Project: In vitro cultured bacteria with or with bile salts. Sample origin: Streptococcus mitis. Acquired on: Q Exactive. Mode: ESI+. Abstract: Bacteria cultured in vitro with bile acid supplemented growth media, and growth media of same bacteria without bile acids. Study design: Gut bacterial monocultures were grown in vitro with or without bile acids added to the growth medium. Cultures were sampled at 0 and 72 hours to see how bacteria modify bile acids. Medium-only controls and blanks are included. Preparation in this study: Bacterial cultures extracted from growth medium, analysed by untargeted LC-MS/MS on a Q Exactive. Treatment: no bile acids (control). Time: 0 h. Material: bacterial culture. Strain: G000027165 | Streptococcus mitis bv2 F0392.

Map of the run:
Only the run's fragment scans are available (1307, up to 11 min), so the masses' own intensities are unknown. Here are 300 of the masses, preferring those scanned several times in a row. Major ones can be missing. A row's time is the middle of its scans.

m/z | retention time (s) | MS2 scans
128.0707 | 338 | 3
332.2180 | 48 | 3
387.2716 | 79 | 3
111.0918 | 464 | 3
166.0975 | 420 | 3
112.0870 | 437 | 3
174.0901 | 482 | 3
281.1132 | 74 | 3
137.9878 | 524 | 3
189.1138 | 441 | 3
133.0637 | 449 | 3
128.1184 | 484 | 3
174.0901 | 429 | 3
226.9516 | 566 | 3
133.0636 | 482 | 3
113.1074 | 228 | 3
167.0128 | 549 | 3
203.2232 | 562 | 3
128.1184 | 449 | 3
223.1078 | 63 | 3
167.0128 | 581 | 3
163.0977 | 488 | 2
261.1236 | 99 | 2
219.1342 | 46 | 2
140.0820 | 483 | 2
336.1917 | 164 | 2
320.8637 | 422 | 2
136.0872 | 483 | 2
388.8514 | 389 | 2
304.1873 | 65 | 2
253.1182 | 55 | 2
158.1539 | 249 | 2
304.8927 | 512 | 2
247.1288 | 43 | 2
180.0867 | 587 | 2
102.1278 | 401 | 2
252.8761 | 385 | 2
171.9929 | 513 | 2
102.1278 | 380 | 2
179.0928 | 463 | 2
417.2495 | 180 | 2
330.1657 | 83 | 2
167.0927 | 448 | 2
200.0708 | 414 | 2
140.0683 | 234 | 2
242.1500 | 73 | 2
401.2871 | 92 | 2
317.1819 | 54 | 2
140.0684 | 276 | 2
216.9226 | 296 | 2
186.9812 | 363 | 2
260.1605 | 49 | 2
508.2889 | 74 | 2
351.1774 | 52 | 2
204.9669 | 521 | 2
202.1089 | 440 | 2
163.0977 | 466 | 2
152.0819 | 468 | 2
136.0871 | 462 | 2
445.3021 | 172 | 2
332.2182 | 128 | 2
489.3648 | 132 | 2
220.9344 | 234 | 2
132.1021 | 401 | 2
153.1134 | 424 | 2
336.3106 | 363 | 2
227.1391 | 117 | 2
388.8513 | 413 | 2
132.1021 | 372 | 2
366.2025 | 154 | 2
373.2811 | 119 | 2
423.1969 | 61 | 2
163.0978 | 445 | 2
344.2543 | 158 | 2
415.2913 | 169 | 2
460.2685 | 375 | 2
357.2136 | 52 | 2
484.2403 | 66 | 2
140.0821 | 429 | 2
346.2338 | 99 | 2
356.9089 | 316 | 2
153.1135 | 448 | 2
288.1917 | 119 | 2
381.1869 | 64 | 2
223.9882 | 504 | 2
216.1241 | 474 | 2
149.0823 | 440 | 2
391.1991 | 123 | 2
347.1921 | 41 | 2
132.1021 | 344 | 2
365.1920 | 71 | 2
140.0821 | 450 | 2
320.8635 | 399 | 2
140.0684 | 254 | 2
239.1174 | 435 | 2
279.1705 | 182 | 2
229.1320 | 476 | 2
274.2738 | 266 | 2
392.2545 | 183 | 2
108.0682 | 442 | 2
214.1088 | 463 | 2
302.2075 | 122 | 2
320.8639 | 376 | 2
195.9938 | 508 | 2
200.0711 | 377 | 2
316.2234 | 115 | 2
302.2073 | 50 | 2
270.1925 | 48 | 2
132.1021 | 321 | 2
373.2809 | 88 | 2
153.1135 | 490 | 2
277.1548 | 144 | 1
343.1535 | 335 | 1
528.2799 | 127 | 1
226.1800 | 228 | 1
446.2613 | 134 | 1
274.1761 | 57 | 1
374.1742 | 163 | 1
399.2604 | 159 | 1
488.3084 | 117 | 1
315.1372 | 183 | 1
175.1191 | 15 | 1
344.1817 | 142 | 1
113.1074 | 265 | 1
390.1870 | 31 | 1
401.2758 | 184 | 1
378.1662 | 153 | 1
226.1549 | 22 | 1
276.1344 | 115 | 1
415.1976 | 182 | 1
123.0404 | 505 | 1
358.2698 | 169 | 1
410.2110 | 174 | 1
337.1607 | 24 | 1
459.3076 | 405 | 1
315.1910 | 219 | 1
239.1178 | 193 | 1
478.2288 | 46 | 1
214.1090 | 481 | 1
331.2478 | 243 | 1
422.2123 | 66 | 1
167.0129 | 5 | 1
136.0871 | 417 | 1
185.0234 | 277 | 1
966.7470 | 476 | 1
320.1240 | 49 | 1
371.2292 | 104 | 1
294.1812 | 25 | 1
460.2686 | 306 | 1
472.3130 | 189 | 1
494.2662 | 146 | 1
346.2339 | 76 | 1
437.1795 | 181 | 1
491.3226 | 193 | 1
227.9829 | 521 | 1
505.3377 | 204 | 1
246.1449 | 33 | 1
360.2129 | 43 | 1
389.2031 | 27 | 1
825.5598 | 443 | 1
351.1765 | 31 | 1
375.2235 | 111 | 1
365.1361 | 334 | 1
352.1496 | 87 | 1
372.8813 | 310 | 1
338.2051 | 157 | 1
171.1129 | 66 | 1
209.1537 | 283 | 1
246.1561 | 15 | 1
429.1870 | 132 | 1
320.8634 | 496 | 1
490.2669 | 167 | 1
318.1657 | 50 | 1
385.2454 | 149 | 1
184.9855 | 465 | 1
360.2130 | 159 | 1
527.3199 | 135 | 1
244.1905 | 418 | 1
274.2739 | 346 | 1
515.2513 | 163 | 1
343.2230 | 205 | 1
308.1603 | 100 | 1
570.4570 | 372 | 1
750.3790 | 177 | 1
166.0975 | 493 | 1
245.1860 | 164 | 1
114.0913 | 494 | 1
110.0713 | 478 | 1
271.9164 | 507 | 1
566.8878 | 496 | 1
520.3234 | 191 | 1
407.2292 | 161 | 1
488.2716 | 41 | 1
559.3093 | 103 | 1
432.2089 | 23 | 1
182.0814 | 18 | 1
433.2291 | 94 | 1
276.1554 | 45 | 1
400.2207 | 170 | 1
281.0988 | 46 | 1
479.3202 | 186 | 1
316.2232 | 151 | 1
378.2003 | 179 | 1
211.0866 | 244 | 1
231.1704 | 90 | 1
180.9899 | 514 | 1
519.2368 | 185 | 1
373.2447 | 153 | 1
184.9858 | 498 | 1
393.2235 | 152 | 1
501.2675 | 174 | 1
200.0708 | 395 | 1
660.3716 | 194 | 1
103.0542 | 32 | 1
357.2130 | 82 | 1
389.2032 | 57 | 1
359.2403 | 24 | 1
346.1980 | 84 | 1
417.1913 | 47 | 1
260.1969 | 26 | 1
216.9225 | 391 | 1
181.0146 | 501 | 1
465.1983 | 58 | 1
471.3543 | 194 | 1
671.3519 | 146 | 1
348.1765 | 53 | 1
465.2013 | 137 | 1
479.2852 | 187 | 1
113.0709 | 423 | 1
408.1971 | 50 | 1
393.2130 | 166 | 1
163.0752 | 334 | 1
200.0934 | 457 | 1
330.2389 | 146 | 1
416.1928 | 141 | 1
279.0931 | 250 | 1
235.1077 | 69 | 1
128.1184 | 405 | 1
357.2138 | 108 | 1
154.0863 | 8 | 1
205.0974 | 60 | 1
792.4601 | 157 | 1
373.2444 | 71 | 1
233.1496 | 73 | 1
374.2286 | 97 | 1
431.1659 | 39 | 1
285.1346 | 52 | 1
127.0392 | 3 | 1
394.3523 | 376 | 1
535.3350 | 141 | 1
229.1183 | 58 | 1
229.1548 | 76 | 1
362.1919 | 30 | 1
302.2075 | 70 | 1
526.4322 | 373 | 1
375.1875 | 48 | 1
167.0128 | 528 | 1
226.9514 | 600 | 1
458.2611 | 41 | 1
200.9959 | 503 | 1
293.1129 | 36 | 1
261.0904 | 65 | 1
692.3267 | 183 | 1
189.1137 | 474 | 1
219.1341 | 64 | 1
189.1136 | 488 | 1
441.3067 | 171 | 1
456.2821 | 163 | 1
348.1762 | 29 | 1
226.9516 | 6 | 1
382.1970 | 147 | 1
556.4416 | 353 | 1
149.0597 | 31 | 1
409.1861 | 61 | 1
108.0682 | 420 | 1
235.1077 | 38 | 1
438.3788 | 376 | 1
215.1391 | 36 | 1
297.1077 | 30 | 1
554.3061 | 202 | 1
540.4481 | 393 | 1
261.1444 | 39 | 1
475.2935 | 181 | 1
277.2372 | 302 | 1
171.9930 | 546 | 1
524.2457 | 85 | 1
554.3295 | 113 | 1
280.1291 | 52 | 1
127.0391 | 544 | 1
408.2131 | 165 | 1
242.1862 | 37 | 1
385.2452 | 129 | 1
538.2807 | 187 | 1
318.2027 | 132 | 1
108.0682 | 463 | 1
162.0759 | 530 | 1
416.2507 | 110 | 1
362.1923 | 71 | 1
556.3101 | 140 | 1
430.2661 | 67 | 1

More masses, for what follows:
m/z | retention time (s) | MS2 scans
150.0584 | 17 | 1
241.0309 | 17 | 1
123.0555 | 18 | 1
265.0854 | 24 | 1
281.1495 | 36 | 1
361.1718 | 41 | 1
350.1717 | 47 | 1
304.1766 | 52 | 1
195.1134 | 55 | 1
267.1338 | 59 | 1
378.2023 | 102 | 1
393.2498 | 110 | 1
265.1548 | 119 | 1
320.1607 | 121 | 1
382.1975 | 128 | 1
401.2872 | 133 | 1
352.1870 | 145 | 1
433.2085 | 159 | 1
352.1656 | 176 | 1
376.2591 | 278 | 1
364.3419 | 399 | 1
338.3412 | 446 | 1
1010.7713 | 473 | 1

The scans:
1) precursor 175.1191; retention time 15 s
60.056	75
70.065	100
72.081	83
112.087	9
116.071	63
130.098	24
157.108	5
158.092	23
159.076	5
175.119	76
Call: Level 2: Arginine | C6H14N4O2 | [M+H]+ | N=C(N)NCCCC(N)C(=O)O Regioisomers cannot be ruled out by MS2.
Annotated peaks: 175.119 = precursor | 158.092 = C6H12N3O2+ (loss of NH3) | 157.108 = C6H13N4O+ (loss of H2O) | 130.098 = C5H12N3O+ (loss of CH3NO) | 116.071 = C5H10NO2+ from *CCCC(N)C(=O)O | 112.087 = C5H10N3+ (loss of CH5NO2) | 72.081 = C4H10N+ | 70.065 = C4H8N+

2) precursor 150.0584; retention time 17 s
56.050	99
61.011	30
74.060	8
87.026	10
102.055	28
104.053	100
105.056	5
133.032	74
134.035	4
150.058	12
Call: Putatively Methionine (C5H11NO2S, [M+H]+): CSCCC(N)C(=O)O Stereochemistry is not determined.
Annotated peaks: 150.058 = precursor | 133.032 = C5H9O2S+ (loss of NH3) | 104.053 = C4H10NS+ (loss of CH2O2) | 102.055 = C4H8NO2+ (loss of CH4S) | 87.026 = C4H7S+ (loss of CH5NO2) | 74.060 = C3H8NO+ (loss of C2H4OS) | 61.011 = C2H5S+ (loss of C3H7NO2) | 56.050 = C3H6N+ (loss of C2H6O2S)

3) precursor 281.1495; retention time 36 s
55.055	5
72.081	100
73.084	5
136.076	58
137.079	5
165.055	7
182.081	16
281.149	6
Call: Putatively Val-Tyr (C14H20N2O4, [M+H]+): CC(C)C(N)C(=O)NC(Cc1ccc(O)cc1)C(=O)O A positional isomer or stereoisomer could give the same spectrum.
Annotated peaks: 281.149 = precursor | 182.081 = C9H12NO3+ from *NC(Cc1ccc(O)cc1)C(=O)O | 165.055 = C9H9O3+ from *C(Cc1ccc(O)cc1)C(=O)O | 136.076 = C8H10NO+ tyrosine immonium | 72.081 = C4H10N+ valine immonium | 55.055 = C4H7+

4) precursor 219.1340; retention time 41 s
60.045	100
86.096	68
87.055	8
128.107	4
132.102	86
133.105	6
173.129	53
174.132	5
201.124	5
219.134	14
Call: Putatively Serylleucine (C9H18N2O4, [M+H]+): CC(C)CC(NC(=O)C(N)CO)C(=O)O The isomer Ser-Ile (CCC(C)C(NC(=O)C(N)CO)C(=O)O) fits about as well.
Annotated peaks: 219.134 = precursor | 201.124 = C9H17N2O3+ (loss of H2O) | 173.129 = C8H17N2O2+ (loss of CH2O2) | 132.102 = C6H14NO2+ (loss of C3H5NO2) | 128.107 = C7H14NO+ (loss of C2H5NO3) | 87.055 = C3H7N2O+ | 86.096 = C5H12N+ | 60.045 = C2H6NO+

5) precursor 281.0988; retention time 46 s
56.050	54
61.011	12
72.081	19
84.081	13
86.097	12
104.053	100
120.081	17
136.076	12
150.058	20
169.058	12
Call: Likely H-met-met-oh, CSCCC(N)C(=O)NC(CCSC)C(=O)O or a close isomer (C10H20N2O3S2, [M+H]+).
Annotated peaks: 150.058 = C5H12NO2S+ | 136.076 = C8H10NO+ | 120.081 = C8H10N+ | 104.053 = C4H10NS+ | 86.097 = C5H12N+ | 84.081 = C5H10N+ | 72.081 = C4H10N+ | 61.011 = C2H5S+ | 56.050 = C3H6N+

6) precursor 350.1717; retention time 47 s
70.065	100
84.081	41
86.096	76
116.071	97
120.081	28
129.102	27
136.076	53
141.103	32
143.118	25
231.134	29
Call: Tentatively Ala-Tyr-Pro, CC(N)C(=O)NC(Cc1ccc(O)cc1)C(=O)N1CCCC1C(=O)O or a related isomer (C17H23N3O5, [M+H]+).
Annotated peaks: 231.134 = C10H19N2O4+ | 143.118 = C7H15N2O+ | 141.103 = C7H13N2O+ | 136.076 = C8H10NO+ | 129.102 = C6H13N2O+ | 120.081 = C8H10N+ | 116.071 = C5H10NO2+ | 86.096 = C5H12N+ | 84.081 = C5H10N+ | 70.065 = C4H8N+
Ranked candidates for C17H23N3O5 [M+H]+: Ala-Tyr-Pro, CC(N)C(=O)NC(Cc1ccc(O)cc1)C(=O)N1CCCC1C(=O)O 11% | Tyr-Ala-Pro, CC(NC(=O)C(N)Cc1ccc(O)cc1)C(=O)N1CCCC1C(=O)O 9% | not listed 80%

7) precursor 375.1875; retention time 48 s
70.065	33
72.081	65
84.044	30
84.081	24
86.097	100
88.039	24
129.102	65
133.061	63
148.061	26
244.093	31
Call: Tentatively Leu-Asp-Gln, CC(C)CC(N)C(=O)NC(CC(=O)O)C(=O)NC(CCC(N)=O)C(=O)O or a related isomer (C15H26N4O7, [M+H]+).
Annotated peaks: 244.093 = C9H14N3O5+ | 148.061 = C5H10NO4+ | 133.061 = C4H9N2O3+ | 129.102 = C6H13N2O+ | 88.039 = C3H6NO2+ | 86.097 = C5H12N+ | 84.081 = C5H10N+ | 84.044 = C4H6NO+ | 72.081 = C4H10N+ | 70.065 = C4H8N+

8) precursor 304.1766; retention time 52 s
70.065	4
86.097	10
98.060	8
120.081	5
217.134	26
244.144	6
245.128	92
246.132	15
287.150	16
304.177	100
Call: Likely N=C(N)NCCCC1NC(=O)C(Cc2ccccc2)NC1=O or a close isomer (C15H21N5O2, [M+H]+). Likely class: Carboxylic acids and derivatives.
Annotated peaks: 304.177 = precursor | 287.150 = C15H19N4O2+ (loss of NH3) | 245.128 = C14H17N2O2+ (loss of CH5N3) | 244.144 = C14H18N3O+ (loss of CH4N2O) | 217.134 = C13H17N2O+ (loss of C2H5N3O) | 120.081 = C8H10N+ | 98.060 = C5H8NO+ | 86.097 = C5H12N+ | 70.065 = C4H8N+

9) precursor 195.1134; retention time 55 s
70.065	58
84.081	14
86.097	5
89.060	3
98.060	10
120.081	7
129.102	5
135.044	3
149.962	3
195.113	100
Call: Tentatively O=C1C2CCCN2C(=O)C2CCCN12 or a related isomer (C10H14N2O2, [M+H]+).
Annotated peaks: 195.113 = precursor | 135.044 = C8H7O2+ (loss of C2H8N2) | 129.102 = C6H13N2O+ (loss of C4H2O) | 120.081 = C8H10N+ (loss of C2H5NO2) | 98.060 = C5H8NO+ (loss of C5H7NO) | 86.097 = C5H12N+ | 84.081 = C5H10N+ | 70.065 = C4H8N+

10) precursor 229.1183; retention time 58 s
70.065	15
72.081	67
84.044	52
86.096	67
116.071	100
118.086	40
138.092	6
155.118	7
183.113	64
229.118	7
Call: [M+H]+ of Pyroglutamylvaline (C10H16N2O4); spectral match. CC(C)C(NC(=O)C1CCC(=O)N1)C(=O)O.
Annotated peaks: 229.118 = precursor | 183.113 = C9H15N2O2+ (loss of CH2O2) | 155.118 = C8H15N2O+ (loss of C2H2O3) | 138.092 = C8H12NO+ (loss of C2H5NO3) | 118.086 = C5H12NO2+ | 116.071 = C5H10NO2+ | 86.096 = C5H12N+ | 84.044 = C4H6NO+ from *C1CCC(=O)N1 | 72.081 = C4H10N+ valine immonium | 70.065 = C4H8N+ pyrrolinium (proline/pyrrolidine immonium)

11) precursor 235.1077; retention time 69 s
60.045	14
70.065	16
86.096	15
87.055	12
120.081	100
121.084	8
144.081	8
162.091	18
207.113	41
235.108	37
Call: Tentatively CYCLO(-PHE-SER), O=C1NC(Cc2ccccc2)C(=O)NC1CO or a related isomer (C12H14N2O3, [M+H]+).
Annotated peaks: 235.108 = precursor | 207.113 = C11H15N2O2+ (loss of CO) | 162.091 = C10H12NO+ (loss of C2H3NO2) | 144.081 = C10H10N+ (loss of C2H5NO3) | 120.081 = C8H10N+ | 87.055 = C3H7N2O+ | 70.065 = C4H8N+ | 60.045 = C2H6NO+

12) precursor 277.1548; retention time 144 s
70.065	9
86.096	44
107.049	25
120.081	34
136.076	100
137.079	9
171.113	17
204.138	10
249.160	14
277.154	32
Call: Formula C15H20N2O3, ion [M+H]+. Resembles Cyclo(Tyr-Leu) (CC(C)CC1NC(=O)C(Cc2ccc(O)cc2)NC1=O) but not peak for peak; possibly an isomer.
Annotated peaks: 277.154 = precursor | 249.160 = C14H21N2O2+ (loss of CO) | 204.138 = C13H18NO+ (loss of C2H3NO2) | 171.113 = C8H15N2O2+ | 136.076 = C8H10NO+ | 107.049 = C7H7O+ | 86.096 = C5H12N+

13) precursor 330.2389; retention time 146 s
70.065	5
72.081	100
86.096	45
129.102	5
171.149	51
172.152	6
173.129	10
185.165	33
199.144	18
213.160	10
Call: Tentatively Val-Val-Ile, CCC(C)C(NC(=O)C(NC(=O)C(N)C(C)C)C(C)C)C(=O)O or a related isomer (C16H31N3O4, [M+H]+).
Annotated peaks: 213.160 = C11H21N2O2+ | 199.144 = C10H19N2O2+ | 185.165 = C10H21N2O+ | 173.129 = C8H17N2O2+ | 171.149 = C9H19N2O+ | 129.102 = C6H13N2O+ | 86.096 = C5H12N+ | 72.081 = C4H10N+ | 70.065 = C4H8N+
Ranked candidates for C16H31N3O4 [M+H]+: Val-Val-Ile, CCC(C)C(NC(=O)C(NC(=O)C(N)C(C)C)C(C)C)C(=O)O 21% | Val-Ile-Val, CCC(C)C(NC(=O)C(N)C(C)C)C(=O)NC(C(=O)O)C(C)C 13% | not listed 66%

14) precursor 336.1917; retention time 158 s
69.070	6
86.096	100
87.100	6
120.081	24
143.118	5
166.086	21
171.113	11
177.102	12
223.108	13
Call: Tentatively Ile-Gly-Phe, CCC(C)C(N)C(=O)NCC(=O)NC(Cc1ccccc1)C(=O)O or a related isomer (C17H25N3O4, [M+H]+).
Annotated peaks: 223.108 = C11H15N2O3+ | 177.102 = C10H13N2O+ | 171.113 = C8H15N2O2+ | 166.086 = C9H12NO2+ | 143.118 = C7H15N2O+ | 120.081 = C8H10N+ | 86.096 = C5H12N+ | 69.070 = C5H9+

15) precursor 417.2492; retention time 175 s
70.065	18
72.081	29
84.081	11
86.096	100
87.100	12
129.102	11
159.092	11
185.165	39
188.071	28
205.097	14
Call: Tentatively CCC(C)C(N)C(=O)NC(C(=O)NC(Cc1c[nH]c2ccccc12)C(=O)O)C(C)C or a related isomer (C22H32N4O4, [M+H]+). Likely class: Polypeptides.
Annotated peaks: 205.097 = C11H13N2O2+ | 188.071 = C11H10NO2+ | 185.165 = C10H21N2O+ | 159.092 = C10H11N2+ | 129.102 = C6H13N2O+ | 86.096 = C5H12N+ | 84.081 = C5H10N+ | 72.081 = C4H10N+ | 70.065 = C4H8N+
Ranked candidates for C22H32N4O4 [M+H]+: CCC(C)C(N)C(=O)NC(C(=O)NC(Cc1c[nH]c2ccccc12)C(=O)O)C(C)C 15% | CCC(C)C(NC(=O)C(N)C(C)C)C(=O)NC(Cc1c[nH]c2ccccc12)C(=O)O 8% | CC(C)CC(N)C(=O)NC(C(=O)NC(Cc1c[nH]c2ccccc12)C(=O)O)C(C)C 8% | not listed 69%

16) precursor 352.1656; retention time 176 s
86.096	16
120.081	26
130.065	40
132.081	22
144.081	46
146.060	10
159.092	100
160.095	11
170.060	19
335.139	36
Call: C20H21N3O3, [M+H]+: Trp-Phe or an isomer (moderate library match). NC(Cc1c[nH]c2ccccc12)C(=O)NC(Cc1ccccc1)C(=O)O.
Annotated peaks: 335.139 = C20H19N2O3+ (loss of NH3) | 170.060 = C11H8NO+ | 159.092 = C10H11N2+ | 146.060 = C9H8NO+ | 144.081 = C10H10N+ | 132.081 = C9H10N+ | 130.065 = C9H8N+ | 120.081 = C8H10N+

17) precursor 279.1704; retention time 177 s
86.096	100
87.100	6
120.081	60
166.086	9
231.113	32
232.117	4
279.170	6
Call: Formula C15H22N2O3, ion [M+H]+. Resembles H-Leu-Phe-OH (C(Cc1ccccc1)(NC(=O)C(N)CC(C)C)C(=O)O) but not peak for peak; possibly an isomer.
Annotated peaks: 279.170 = precursor | 166.086 = C9H12NO2+ | 120.081 = C8H10N+ | 86.096 = C5H12N+

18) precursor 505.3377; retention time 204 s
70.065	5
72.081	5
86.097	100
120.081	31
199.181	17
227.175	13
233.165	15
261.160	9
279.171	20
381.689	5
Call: Tentatively CC(C)CC(N)C(=O)NC(CC(C)C)C(=O)NC(CC(C)C)C(=O)NC(Cc1ccccc1)C(=O)O or a related isomer (C27H44N4O5, [M+H]+). Likely class: Polypeptides.
Annotated peaks: 279.171 = C15H23N2O3+ | 261.160 = C15H21N2O2+ | 233.165 = C14H21N2O+ | 227.175 = C12H23N2O2+ | 199.181 = C11H23N2O+ | 120.081 = C8H10N+ | 86.097 = C5H12N+ | 72.081 = C4H10N+ | 70.065 = C4H8N+
Ranked candidates for C27H44N4O5 [M+H]+: CC(C)CC(N)C(=O)NC(CC(C)C)C(=O)NC(CC(C)C)C(=O)NC(Cc1ccccc1)C(=O)O 15% | CCC(C)C(N)C(=O)NC(C(=O)NC(C(=O)NC(Cc1ccccc1)C(=O)O)C(C)CC)C(C)CC 6% | not listed 79%

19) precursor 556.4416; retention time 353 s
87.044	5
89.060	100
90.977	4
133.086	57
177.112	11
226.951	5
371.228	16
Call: Likely Octaethylene glycol monododecyl ether, CCCCCCCCCCCCOCCOCCOCCOCCOCCOCCOCCOCCO or a close isomer (C28H58O9, [M+NH4]+). Likely class: Organooxygen compounds.
Annotated peaks: 371.228 = C16H35O9+ | 177.112 = C8H17O4+ | 133.086 = C6H13O3+ | 89.060 = C4H9O2+ | 87.044 = C4H7O2+

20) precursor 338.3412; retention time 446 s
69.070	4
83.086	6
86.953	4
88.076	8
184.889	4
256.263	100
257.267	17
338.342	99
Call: Likely N-cyclohexylhexadecanamide, CCCCCCCCCCCCCCCC(=O)NC1CCCCC1 or a close isomer (C22H43NO, [M+H]+).
Annotated peaks: 338.342 = precursor | 256.263 = C16H34NO+ (loss of C6H10) | 88.076 = C4H10NO+ | 83.086 = C6H11+ | 69.070 = C5H9+

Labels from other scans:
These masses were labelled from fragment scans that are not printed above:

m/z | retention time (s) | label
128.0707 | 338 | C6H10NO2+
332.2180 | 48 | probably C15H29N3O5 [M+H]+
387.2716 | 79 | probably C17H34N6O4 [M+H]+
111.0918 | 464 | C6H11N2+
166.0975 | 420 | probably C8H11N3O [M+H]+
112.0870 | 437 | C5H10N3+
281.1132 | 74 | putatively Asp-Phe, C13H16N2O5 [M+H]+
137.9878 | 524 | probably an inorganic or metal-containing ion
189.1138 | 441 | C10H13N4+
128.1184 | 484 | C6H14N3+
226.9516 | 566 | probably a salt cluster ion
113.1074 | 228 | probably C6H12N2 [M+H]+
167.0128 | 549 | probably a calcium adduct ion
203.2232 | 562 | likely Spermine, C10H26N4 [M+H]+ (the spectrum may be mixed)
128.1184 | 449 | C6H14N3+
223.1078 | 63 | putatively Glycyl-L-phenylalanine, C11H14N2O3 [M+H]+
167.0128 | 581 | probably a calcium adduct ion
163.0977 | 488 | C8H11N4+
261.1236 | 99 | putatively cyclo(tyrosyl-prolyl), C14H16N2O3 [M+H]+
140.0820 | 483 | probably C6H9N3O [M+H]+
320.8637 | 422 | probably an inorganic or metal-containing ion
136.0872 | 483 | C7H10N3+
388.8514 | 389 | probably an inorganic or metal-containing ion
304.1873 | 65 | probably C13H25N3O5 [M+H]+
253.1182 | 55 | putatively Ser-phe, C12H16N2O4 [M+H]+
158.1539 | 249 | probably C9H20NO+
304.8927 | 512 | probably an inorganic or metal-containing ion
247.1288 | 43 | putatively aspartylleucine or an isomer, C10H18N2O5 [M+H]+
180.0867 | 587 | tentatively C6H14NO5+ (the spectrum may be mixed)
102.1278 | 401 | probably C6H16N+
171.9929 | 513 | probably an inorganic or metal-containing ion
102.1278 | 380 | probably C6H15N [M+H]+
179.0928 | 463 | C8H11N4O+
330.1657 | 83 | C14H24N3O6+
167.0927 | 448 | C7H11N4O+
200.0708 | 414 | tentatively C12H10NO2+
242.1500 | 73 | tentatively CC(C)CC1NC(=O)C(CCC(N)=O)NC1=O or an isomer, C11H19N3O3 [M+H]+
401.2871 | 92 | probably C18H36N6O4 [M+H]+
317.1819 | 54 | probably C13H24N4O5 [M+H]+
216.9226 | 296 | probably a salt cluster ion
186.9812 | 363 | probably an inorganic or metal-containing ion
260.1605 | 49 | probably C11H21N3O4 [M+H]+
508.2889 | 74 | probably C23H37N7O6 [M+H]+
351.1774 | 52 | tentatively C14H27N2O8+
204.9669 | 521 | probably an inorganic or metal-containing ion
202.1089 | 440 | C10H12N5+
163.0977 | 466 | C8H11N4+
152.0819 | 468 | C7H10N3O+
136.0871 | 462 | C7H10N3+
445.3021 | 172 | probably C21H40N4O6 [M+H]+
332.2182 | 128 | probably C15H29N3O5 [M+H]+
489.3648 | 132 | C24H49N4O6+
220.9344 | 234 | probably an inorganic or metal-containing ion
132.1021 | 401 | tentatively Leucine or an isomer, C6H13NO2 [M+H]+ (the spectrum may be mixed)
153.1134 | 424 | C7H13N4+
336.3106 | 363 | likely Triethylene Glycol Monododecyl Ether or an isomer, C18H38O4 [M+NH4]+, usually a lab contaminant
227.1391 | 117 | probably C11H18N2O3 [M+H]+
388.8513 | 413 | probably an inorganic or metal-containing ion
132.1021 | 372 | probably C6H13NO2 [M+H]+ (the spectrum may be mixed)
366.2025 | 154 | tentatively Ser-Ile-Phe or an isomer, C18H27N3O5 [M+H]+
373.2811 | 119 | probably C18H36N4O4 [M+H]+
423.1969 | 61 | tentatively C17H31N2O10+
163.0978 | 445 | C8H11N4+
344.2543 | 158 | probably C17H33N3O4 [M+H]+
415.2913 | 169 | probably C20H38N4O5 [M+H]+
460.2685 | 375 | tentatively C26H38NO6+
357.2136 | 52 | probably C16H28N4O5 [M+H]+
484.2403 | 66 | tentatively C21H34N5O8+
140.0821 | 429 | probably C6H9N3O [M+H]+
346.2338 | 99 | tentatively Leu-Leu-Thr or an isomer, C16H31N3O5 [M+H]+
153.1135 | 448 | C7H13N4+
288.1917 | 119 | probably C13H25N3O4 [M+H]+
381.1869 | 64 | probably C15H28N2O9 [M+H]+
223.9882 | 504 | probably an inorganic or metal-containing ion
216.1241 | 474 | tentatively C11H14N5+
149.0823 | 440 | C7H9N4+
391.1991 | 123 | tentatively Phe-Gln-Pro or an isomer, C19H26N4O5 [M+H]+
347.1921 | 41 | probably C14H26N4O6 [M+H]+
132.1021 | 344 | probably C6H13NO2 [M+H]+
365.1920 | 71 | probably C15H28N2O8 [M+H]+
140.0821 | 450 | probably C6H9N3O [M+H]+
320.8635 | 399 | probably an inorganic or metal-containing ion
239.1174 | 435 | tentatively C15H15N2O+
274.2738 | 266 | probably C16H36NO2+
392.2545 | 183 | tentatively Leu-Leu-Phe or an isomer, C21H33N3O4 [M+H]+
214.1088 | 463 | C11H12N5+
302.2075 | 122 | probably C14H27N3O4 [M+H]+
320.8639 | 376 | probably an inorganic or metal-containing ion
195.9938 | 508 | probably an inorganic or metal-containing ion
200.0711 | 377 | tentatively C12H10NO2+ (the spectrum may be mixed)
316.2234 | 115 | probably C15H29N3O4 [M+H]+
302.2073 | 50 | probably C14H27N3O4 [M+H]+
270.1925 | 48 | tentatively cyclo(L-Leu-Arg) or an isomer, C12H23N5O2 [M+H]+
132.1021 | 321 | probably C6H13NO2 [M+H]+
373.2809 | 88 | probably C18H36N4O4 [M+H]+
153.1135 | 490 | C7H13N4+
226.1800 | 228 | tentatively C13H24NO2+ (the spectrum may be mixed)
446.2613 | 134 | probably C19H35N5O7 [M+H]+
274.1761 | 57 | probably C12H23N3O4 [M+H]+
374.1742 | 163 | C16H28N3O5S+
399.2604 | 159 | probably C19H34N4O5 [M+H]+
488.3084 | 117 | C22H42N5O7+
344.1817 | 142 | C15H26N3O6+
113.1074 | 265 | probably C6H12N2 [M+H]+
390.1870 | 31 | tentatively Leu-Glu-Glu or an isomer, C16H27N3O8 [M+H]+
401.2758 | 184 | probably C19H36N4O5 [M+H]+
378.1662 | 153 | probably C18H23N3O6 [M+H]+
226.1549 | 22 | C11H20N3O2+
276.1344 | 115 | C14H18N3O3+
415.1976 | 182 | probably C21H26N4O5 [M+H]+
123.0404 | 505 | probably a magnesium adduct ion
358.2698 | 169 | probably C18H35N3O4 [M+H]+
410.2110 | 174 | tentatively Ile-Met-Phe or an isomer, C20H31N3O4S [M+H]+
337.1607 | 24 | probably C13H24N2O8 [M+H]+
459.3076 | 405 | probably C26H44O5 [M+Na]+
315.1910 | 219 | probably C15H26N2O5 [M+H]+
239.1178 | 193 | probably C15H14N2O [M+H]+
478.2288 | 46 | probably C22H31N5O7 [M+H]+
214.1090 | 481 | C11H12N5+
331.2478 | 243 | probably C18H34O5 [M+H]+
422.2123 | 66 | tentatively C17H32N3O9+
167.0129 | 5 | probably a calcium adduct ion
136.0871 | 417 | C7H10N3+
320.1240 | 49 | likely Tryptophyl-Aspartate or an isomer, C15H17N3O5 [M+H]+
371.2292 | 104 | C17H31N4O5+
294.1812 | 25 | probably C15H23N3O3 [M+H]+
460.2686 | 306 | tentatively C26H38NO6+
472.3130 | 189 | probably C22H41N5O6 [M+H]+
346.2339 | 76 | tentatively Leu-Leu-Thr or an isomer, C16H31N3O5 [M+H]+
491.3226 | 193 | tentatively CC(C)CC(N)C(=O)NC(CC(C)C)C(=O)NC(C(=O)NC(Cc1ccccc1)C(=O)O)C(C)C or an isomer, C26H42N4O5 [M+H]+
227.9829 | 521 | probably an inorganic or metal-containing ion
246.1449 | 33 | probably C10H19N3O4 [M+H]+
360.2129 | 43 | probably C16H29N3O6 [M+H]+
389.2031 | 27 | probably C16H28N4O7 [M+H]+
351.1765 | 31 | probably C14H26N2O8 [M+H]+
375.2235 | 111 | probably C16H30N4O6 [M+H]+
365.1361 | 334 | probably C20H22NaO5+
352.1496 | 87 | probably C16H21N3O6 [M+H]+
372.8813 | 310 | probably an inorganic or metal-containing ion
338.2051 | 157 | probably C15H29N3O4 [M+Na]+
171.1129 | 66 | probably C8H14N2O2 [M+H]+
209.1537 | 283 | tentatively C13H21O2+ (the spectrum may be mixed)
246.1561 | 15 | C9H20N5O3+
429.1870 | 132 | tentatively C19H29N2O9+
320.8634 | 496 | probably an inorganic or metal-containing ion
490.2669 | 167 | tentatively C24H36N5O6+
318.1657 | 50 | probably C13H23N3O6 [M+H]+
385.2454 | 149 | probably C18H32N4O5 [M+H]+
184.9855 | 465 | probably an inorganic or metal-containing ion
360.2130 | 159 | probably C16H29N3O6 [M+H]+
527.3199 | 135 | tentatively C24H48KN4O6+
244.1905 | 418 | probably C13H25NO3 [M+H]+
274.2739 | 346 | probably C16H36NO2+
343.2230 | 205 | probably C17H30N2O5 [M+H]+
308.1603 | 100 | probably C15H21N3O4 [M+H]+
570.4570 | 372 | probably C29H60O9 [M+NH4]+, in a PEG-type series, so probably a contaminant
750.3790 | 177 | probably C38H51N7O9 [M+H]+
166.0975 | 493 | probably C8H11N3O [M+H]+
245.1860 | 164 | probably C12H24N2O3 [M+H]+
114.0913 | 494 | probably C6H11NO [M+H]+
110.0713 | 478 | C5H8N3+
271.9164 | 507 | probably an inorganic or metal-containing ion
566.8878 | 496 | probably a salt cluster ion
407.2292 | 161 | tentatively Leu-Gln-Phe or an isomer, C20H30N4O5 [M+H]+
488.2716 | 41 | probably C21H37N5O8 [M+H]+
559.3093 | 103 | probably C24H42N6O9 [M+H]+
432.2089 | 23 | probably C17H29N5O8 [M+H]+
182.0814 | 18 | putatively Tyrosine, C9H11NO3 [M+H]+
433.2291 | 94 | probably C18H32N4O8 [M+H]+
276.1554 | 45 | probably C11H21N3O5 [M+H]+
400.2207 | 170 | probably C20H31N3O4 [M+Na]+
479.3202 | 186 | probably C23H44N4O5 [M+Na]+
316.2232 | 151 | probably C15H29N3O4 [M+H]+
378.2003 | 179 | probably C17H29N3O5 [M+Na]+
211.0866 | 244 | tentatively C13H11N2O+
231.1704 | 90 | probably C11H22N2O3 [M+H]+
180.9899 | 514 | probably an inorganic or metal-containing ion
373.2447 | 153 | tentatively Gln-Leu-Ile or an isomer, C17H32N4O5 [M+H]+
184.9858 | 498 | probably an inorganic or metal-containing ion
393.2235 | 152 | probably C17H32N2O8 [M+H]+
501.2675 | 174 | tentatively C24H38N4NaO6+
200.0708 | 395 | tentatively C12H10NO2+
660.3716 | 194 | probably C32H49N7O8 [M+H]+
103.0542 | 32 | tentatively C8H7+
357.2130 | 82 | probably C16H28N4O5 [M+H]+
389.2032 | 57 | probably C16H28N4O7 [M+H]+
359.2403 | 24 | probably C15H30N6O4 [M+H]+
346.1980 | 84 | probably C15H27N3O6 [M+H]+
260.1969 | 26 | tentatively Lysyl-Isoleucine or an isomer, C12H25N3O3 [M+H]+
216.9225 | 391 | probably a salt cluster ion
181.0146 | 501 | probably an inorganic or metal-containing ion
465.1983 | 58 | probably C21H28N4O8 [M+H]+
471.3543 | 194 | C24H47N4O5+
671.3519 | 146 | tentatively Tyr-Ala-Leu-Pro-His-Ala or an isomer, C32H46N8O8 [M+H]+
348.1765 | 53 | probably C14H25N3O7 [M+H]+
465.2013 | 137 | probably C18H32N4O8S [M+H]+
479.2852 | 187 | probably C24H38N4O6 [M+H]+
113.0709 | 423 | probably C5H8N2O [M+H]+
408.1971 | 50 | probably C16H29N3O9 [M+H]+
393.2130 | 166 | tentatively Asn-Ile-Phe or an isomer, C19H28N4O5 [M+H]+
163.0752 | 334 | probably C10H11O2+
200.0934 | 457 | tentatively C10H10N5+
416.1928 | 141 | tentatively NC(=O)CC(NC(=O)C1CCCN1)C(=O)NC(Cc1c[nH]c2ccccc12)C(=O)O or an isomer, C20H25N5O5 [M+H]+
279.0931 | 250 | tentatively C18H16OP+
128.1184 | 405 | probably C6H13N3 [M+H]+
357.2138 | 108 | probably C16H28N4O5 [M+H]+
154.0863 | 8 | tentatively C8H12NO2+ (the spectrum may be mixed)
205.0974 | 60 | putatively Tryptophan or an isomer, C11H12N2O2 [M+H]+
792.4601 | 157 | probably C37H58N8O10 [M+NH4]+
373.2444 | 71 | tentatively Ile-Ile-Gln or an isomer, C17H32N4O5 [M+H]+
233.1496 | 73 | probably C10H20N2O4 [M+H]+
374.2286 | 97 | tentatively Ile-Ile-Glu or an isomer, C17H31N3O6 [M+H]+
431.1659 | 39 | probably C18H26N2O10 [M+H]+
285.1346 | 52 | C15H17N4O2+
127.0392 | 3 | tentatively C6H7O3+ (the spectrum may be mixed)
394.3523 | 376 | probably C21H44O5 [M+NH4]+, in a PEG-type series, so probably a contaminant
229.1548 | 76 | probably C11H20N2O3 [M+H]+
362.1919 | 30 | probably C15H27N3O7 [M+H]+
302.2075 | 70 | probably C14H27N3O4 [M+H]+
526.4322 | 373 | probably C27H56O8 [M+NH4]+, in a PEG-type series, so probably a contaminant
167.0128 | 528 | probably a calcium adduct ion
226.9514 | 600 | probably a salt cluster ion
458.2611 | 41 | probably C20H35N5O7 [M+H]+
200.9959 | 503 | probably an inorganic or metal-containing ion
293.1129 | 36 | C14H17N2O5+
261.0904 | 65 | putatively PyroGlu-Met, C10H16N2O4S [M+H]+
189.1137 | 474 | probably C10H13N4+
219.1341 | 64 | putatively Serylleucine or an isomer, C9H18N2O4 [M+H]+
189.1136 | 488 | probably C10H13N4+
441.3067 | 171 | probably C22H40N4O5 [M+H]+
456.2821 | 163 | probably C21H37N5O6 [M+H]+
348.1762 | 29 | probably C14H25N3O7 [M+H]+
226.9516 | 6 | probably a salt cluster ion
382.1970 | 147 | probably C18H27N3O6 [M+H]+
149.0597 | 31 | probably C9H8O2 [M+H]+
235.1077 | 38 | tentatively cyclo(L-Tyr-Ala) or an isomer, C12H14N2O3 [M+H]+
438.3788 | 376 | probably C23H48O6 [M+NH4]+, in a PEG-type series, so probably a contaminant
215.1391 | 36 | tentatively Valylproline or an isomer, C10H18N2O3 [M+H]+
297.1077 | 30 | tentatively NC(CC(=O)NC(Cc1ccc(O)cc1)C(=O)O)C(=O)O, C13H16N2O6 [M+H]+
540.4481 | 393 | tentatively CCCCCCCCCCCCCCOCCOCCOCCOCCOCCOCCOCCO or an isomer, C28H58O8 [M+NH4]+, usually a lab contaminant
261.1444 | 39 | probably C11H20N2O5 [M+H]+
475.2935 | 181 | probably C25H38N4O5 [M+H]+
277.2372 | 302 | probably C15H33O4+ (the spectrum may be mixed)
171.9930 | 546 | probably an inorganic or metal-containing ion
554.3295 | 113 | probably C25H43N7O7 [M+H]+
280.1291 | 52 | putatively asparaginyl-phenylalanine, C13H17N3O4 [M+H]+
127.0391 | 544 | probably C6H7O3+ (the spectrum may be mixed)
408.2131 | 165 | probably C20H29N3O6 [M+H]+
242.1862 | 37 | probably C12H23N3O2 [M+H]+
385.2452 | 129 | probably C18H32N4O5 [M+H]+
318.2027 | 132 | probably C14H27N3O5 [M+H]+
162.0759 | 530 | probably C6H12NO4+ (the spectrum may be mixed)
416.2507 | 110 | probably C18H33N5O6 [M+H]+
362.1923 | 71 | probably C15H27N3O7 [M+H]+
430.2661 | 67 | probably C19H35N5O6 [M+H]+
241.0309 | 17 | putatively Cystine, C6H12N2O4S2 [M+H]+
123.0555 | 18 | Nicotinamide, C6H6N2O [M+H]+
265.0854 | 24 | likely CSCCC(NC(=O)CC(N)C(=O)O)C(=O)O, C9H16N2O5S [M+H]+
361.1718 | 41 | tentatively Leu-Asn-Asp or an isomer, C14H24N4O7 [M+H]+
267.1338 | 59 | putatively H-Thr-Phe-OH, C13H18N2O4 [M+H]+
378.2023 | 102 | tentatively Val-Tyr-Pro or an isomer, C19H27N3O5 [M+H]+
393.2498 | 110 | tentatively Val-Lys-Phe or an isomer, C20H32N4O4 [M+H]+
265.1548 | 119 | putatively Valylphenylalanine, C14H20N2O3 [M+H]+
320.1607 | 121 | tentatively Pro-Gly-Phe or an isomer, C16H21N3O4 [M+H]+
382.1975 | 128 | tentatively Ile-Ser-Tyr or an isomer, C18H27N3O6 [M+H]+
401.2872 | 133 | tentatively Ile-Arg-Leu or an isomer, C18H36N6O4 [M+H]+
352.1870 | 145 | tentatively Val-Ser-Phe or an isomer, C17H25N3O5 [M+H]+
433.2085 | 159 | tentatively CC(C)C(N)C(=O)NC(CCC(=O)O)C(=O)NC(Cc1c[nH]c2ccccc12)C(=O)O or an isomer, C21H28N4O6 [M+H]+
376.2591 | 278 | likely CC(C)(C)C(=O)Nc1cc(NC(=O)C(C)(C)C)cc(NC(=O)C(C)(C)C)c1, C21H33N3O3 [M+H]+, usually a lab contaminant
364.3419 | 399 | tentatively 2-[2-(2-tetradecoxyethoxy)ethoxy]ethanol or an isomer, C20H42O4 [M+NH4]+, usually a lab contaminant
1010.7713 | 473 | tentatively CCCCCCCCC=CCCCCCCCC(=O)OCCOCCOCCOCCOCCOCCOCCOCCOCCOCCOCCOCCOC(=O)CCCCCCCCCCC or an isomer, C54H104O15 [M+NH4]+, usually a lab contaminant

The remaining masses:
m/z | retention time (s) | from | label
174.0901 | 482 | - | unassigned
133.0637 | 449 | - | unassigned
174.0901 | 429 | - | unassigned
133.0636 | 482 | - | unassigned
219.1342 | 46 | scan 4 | putatively Serylleucine or an isomer, C9H18N2O4 [M+H]+
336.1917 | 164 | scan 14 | tentatively Ile-Gly-Phe or an isomer, C17H25N3O4 [M+H]+
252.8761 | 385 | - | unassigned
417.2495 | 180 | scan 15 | tentatively CCC(C)C(N)C(=O)NC(C(=O)NC(Cc1c[nH]c2ccccc12)C(=O)O)C(C)C or an isomer, C22H32N4O4 [M+H]+
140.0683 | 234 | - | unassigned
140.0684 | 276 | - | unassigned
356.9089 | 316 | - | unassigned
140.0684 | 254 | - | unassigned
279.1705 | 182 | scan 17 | tentatively H-Leu-Phe-OH or an isomer, C15H22N2O3 [M+H]+
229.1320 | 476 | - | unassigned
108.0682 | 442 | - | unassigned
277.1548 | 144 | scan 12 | tentatively Cyclo(Tyr-Leu) or an isomer, C15H20N2O3 [M+H]+
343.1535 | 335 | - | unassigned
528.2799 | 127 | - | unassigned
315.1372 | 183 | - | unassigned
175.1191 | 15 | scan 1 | putatively Arginine, C6H14N4O2 [M+H]+
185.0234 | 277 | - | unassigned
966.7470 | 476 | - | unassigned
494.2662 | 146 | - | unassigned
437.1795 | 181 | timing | probably [M+Na]+ of the molecule that gives 415.1976 (C21H26N4O5)
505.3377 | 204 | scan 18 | tentatively CC(C)CC(N)C(=O)NC(CC(C)C)C(=O)NC(CC(C)C)C(=O)NC(Cc1ccccc1)C(=O)O or an isomer, C27H44N4O5 [M+H]+
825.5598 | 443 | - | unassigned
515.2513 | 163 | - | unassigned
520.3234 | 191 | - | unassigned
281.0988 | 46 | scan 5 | likely H-met-met-oh or an isomer, C10H20N2O3S2 [M+H]+
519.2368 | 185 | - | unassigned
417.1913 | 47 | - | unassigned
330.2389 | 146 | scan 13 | tentatively Val-Val-Ile or an isomer, C16H31N3O4 [M+H]+
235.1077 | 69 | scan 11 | tentatively CYCLO(-PHE-SER) or an isomer, C12H14N2O3 [M+H]+
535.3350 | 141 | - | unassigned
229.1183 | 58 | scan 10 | putatively Pyroglutamylvaline, C10H16N2O4 [M+H]+
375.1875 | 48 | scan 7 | tentatively Leu-Asp-Gln or an isomer, C15H26N4O7 [M+H]+
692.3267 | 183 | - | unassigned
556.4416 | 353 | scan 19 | likely Octaethylene glycol monododecyl ether or an isomer, C28H58O9 [M+NH4]+, usually a lab contaminant
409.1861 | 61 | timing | probably [2M+H]+ of the molecule that gives 205.0974 (putatively Tryptophan or an isomer)
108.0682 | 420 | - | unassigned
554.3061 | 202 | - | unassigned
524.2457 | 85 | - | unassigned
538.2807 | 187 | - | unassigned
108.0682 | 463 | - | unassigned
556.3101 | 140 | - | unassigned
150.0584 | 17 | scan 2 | putatively Methionine, C5H11NO2S [M+H]+
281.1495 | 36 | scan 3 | putatively Val-Tyr, C14H20N2O4 [M+H]+
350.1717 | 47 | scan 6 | tentatively Ala-Tyr-Pro or an isomer, C17H23N3O5 [M+H]+
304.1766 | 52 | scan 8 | likely N=C(N)NCCCC1NC(=O)C(Cc2ccccc2)NC1=O or an isomer, C15H21N5O2 [M+H]+
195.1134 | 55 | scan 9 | tentatively O=C1C2CCCN2C(=O)C2CCCN12 or an isomer, C10H14N2O2 [M+H]+
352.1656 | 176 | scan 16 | tentatively Trp-Phe or an isomer, C20H21N3O3 [M+H]+
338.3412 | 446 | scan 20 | likely N-cyclohexylhexadecanamide or an isomer, C22H43NO [M+H]+, usually a lab contaminant

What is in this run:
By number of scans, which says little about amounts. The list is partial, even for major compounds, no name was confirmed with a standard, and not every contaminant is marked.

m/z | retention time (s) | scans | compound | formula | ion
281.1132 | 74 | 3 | putatively Asp-Phe | C13H16N2O5 | [M+H]+
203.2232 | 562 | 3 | likely Spermine (the spectrum may be mixed) | C10H26N4 | [M+H]+
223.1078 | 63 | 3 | putatively Glycyl-L-phenylalanine | C11H14N2O3 | [M+H]+
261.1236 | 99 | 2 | putatively cyclo(tyrosyl-prolyl) | C14H16N2O3 | [M+H]+
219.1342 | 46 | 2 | putatively Serylleucine or an isomer | C9H18N2O4 | [M+H]+
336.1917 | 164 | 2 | tentatively Ile-Gly-Phe or an isomer | C17H25N3O4 | [M+H]+
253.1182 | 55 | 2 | putatively Ser-phe | C12H16N2O4 | [M+H]+
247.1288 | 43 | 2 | putatively aspartylleucine or an isomer | C10H18N2O5 | [M+H]+
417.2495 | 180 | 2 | tentatively CCC(C)C(N)C(=O)NC(C(=O)NC(Cc1c[nH]c2ccccc12)C(=O)O)C(C)C or an isomer | C22H32N4O4 | [M+H]+
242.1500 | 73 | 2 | tentatively CC(C)CC1NC(=O)C(CCC(N)=O)NC1=O or an isomer | C11H19N3O3 | [M+H]+
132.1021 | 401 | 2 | tentatively Leucine or an isomer (the spectrum may be mixed) | C6H13NO2 | [M+H]+
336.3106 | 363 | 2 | likely Triethylene Glycol Monododecyl Ether or an isomer, usually a lab contaminant | C18H38O4 | [M+NH4]+
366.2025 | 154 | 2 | tentatively Ser-Ile-Phe or an isomer | C18H27N3O5 | [M+H]+
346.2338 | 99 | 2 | tentatively Leu-Leu-Thr or an isomer | C16H31N3O5 | [M+H]+
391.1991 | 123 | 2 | tentatively Phe-Gln-Pro or an isomer | C19H26N4O5 | [M+H]+
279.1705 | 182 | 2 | tentatively H-Leu-Phe-OH or an isomer | C15H22N2O3 | [M+H]+
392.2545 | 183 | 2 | tentatively Leu-Leu-Phe or an isomer | C21H33N3O4 | [M+H]+
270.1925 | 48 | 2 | tentatively cyclo(L-Leu-Arg) or an isomer | C12H23N5O2 | [M+H]+
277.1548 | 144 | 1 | tentatively Cyclo(Tyr-Leu) or an isomer | C15H20N2O3 | [M+H]+
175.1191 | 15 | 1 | putatively Arginine | C6H14N4O2 | [M+H]+
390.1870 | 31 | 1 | tentatively Leu-Glu-Glu or an isomer | C16H27N3O8 | [M+H]+
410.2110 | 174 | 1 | tentatively Ile-Met-Phe or an isomer | C20H31N3O4S | [M+H]+
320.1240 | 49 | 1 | likely Tryptophyl-Aspartate or an isomer | C15H17N3O5 | [M+H]+
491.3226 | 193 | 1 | tentatively CC(C)CC(N)C(=O)NC(CC(C)C)C(=O)NC(C(=O)NC(Cc1ccccc1)C(=O)O)C(C)C or an isomer | C26H42N4O5 | [M+H]+
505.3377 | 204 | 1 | tentatively CC(C)CC(N)C(=O)NC(CC(C)C)C(=O)NC(CC(C)C)C(=O)NC(Cc1ccccc1)C(=O)O or an isomer | C27H44N4O5 | [M+H]+
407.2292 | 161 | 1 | tentatively Leu-Gln-Phe or an isomer | C20H30N4O5 | [M+H]+
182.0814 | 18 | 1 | putatively Tyrosine | C9H11NO3 | [M+H]+
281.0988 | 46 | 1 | likely H-met-met-oh or an isomer | C10H20N2O3S2 | [M+H]+
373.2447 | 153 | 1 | tentatively Gln-Leu-Ile or an isomer | C17H32N4O5 | [M+H]+
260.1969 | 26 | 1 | tentatively Lysyl-Isoleucine or an isomer | C12H25N3O3 | [M+H]+
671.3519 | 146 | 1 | tentatively Tyr-Ala-Leu-Pro-His-Ala or an isomer | C32H46N8O8 | [M+H]+
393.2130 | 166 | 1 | tentatively Asn-Ile-Phe or an isomer | C19H28N4O5 | [M+H]+
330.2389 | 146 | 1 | tentatively Val-Val-Ile or an isomer | C16H31N3O4 | [M+H]+
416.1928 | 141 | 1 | tentatively NC(=O)CC(NC(=O)C1CCCN1)C(=O)NC(Cc1c[nH]c2ccccc12)C(=O)O or an isomer | C20H25N5O5 | [M+H]+
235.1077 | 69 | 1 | tentatively CYCLO(-PHE-SER) or an isomer | C12H14N2O3 | [M+H]+
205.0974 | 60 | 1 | putatively Tryptophan or an isomer | C11H12N2O2 | [M+H]+
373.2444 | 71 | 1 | tentatively Ile-Ile-Gln or an isomer | C17H32N4O5 | [M+H]+
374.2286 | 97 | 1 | tentatively Ile-Ile-Glu or an isomer | C17H31N3O6 | [M+H]+
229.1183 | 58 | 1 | putatively Pyroglutamylvaline | C10H16N2O4 | [M+H]+
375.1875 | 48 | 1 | tentatively Leu-Asp-Gln or an isomer | C15H26N4O7 | [M+H]+
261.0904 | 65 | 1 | putatively PyroGlu-Met | C10H16N2O4S | [M+H]+
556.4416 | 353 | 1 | likely Octaethylene glycol monododecyl ether or an isomer, usually a lab contaminant | C28H58O9 | [M+NH4]+
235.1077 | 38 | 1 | tentatively cyclo(L-Tyr-Ala) or an isomer | C12H14N2O3 | [M+H]+
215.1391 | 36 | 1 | tentatively Valylproline or an isomer | C10H18N2O3 | [M+H]+
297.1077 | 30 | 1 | tentatively NC(CC(=O)NC(Cc1ccc(O)cc1)C(=O)O)C(=O)O | C13H16N2O6 | [M+H]+
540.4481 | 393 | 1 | tentatively CCCCCCCCCCCCCCOCCOCCOCCOCCOCCOCCOCCO or an isomer, usually a lab contaminant | C28H58O8 | [M+NH4]+
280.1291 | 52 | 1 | putatively asparaginyl-phenylalanine | C13H17N3O4 | [M+H]+
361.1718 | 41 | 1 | tentatively Leu-Asn-Asp or an isomer | C14H24N4O7 | [M+H]+
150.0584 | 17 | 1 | putatively Methionine | C5H11NO2S | [M+H]+
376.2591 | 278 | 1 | likely CC(C)(C)C(=O)Nc1cc(NC(=O)C(C)(C)C)cc(NC(=O)C(C)(C)C)c1, usually a lab contaminant | C21H33N3O3 | [M+H]+
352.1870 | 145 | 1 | tentatively Val-Ser-Phe or an isomer | C17H25N3O5 | [M+H]+
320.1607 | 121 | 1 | tentatively Pro-Gly-Phe or an isomer | C16H21N3O4 | [M+H]+
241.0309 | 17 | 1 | putatively Cystine | C6H12N2O4S2 | [M+H]+
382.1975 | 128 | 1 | tentatively Ile-Ser-Tyr or an isomer | C18H27N3O6 | [M+H]+
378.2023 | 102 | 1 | tentatively Val-Tyr-Pro or an isomer | C19H27N3O5 | [M+H]+
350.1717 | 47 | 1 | tentatively Ala-Tyr-Pro or an isomer | C17H23N3O5 | [M+H]+
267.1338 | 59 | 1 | putatively H-Thr-Phe-OH | C13H18N2O4 | [M+H]+
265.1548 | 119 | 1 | putatively Valylphenylalanine | C14H20N2O3 | [M+H]+
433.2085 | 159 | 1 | tentatively CC(C)C(N)C(=O)NC(CCC(=O)O)C(=O)NC(Cc1c[nH]c2ccccc12)C(=O)O or an isomer | C21H28N4O6 | [M+H]+
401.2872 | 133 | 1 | tentatively Ile-Arg-Leu or an isomer | C18H36N6O4 | [M+H]+
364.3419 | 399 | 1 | tentatively 2-[2-(2-tetradecoxyethoxy)ethoxy]ethanol or an isomer, usually a lab contaminant | C20H42O4 | [M+NH4]+
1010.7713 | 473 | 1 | tentatively CCCCCCCCC=CCCCCCCCC(=O)OCCOCCOCCOCCOCCOCCOCCOCCOCCOCCOCCOCCOC(=O)CCCCCCCCCCC or an isomer, usually a lab contaminant | C54H104O15 | [M+NH4]+
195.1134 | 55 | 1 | tentatively O=C1C2CCCN2C(=O)C2CCCN12 or an isomer | C10H14N2O2 | [M+H]+
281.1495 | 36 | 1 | putatively Val-Tyr | C14H20N2O4 | [M+H]+
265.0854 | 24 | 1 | likely CSCCC(NC(=O)CC(N)C(=O)O)C(=O)O | C9H16N2O5S | [M+H]+
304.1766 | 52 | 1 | likely N=C(N)NCCCC1NC(=O)C(Cc2ccccc2)NC1=O or an isomer | C15H21N5O2 | [M+H]+
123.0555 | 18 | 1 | Nicotinamide | C6H6N2O | [M+H]+
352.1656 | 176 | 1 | tentatively Trp-Phe or an isomer | C20H21N3O3 | [M+H]+
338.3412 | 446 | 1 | likely N-cyclohexylhexadecanamide or an isomer, usually a lab contaminant | C22H43NO | [M+H]+
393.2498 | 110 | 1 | tentatively Val-Lys-Phe or an isomer | C20H32N4O4 | [M+H]+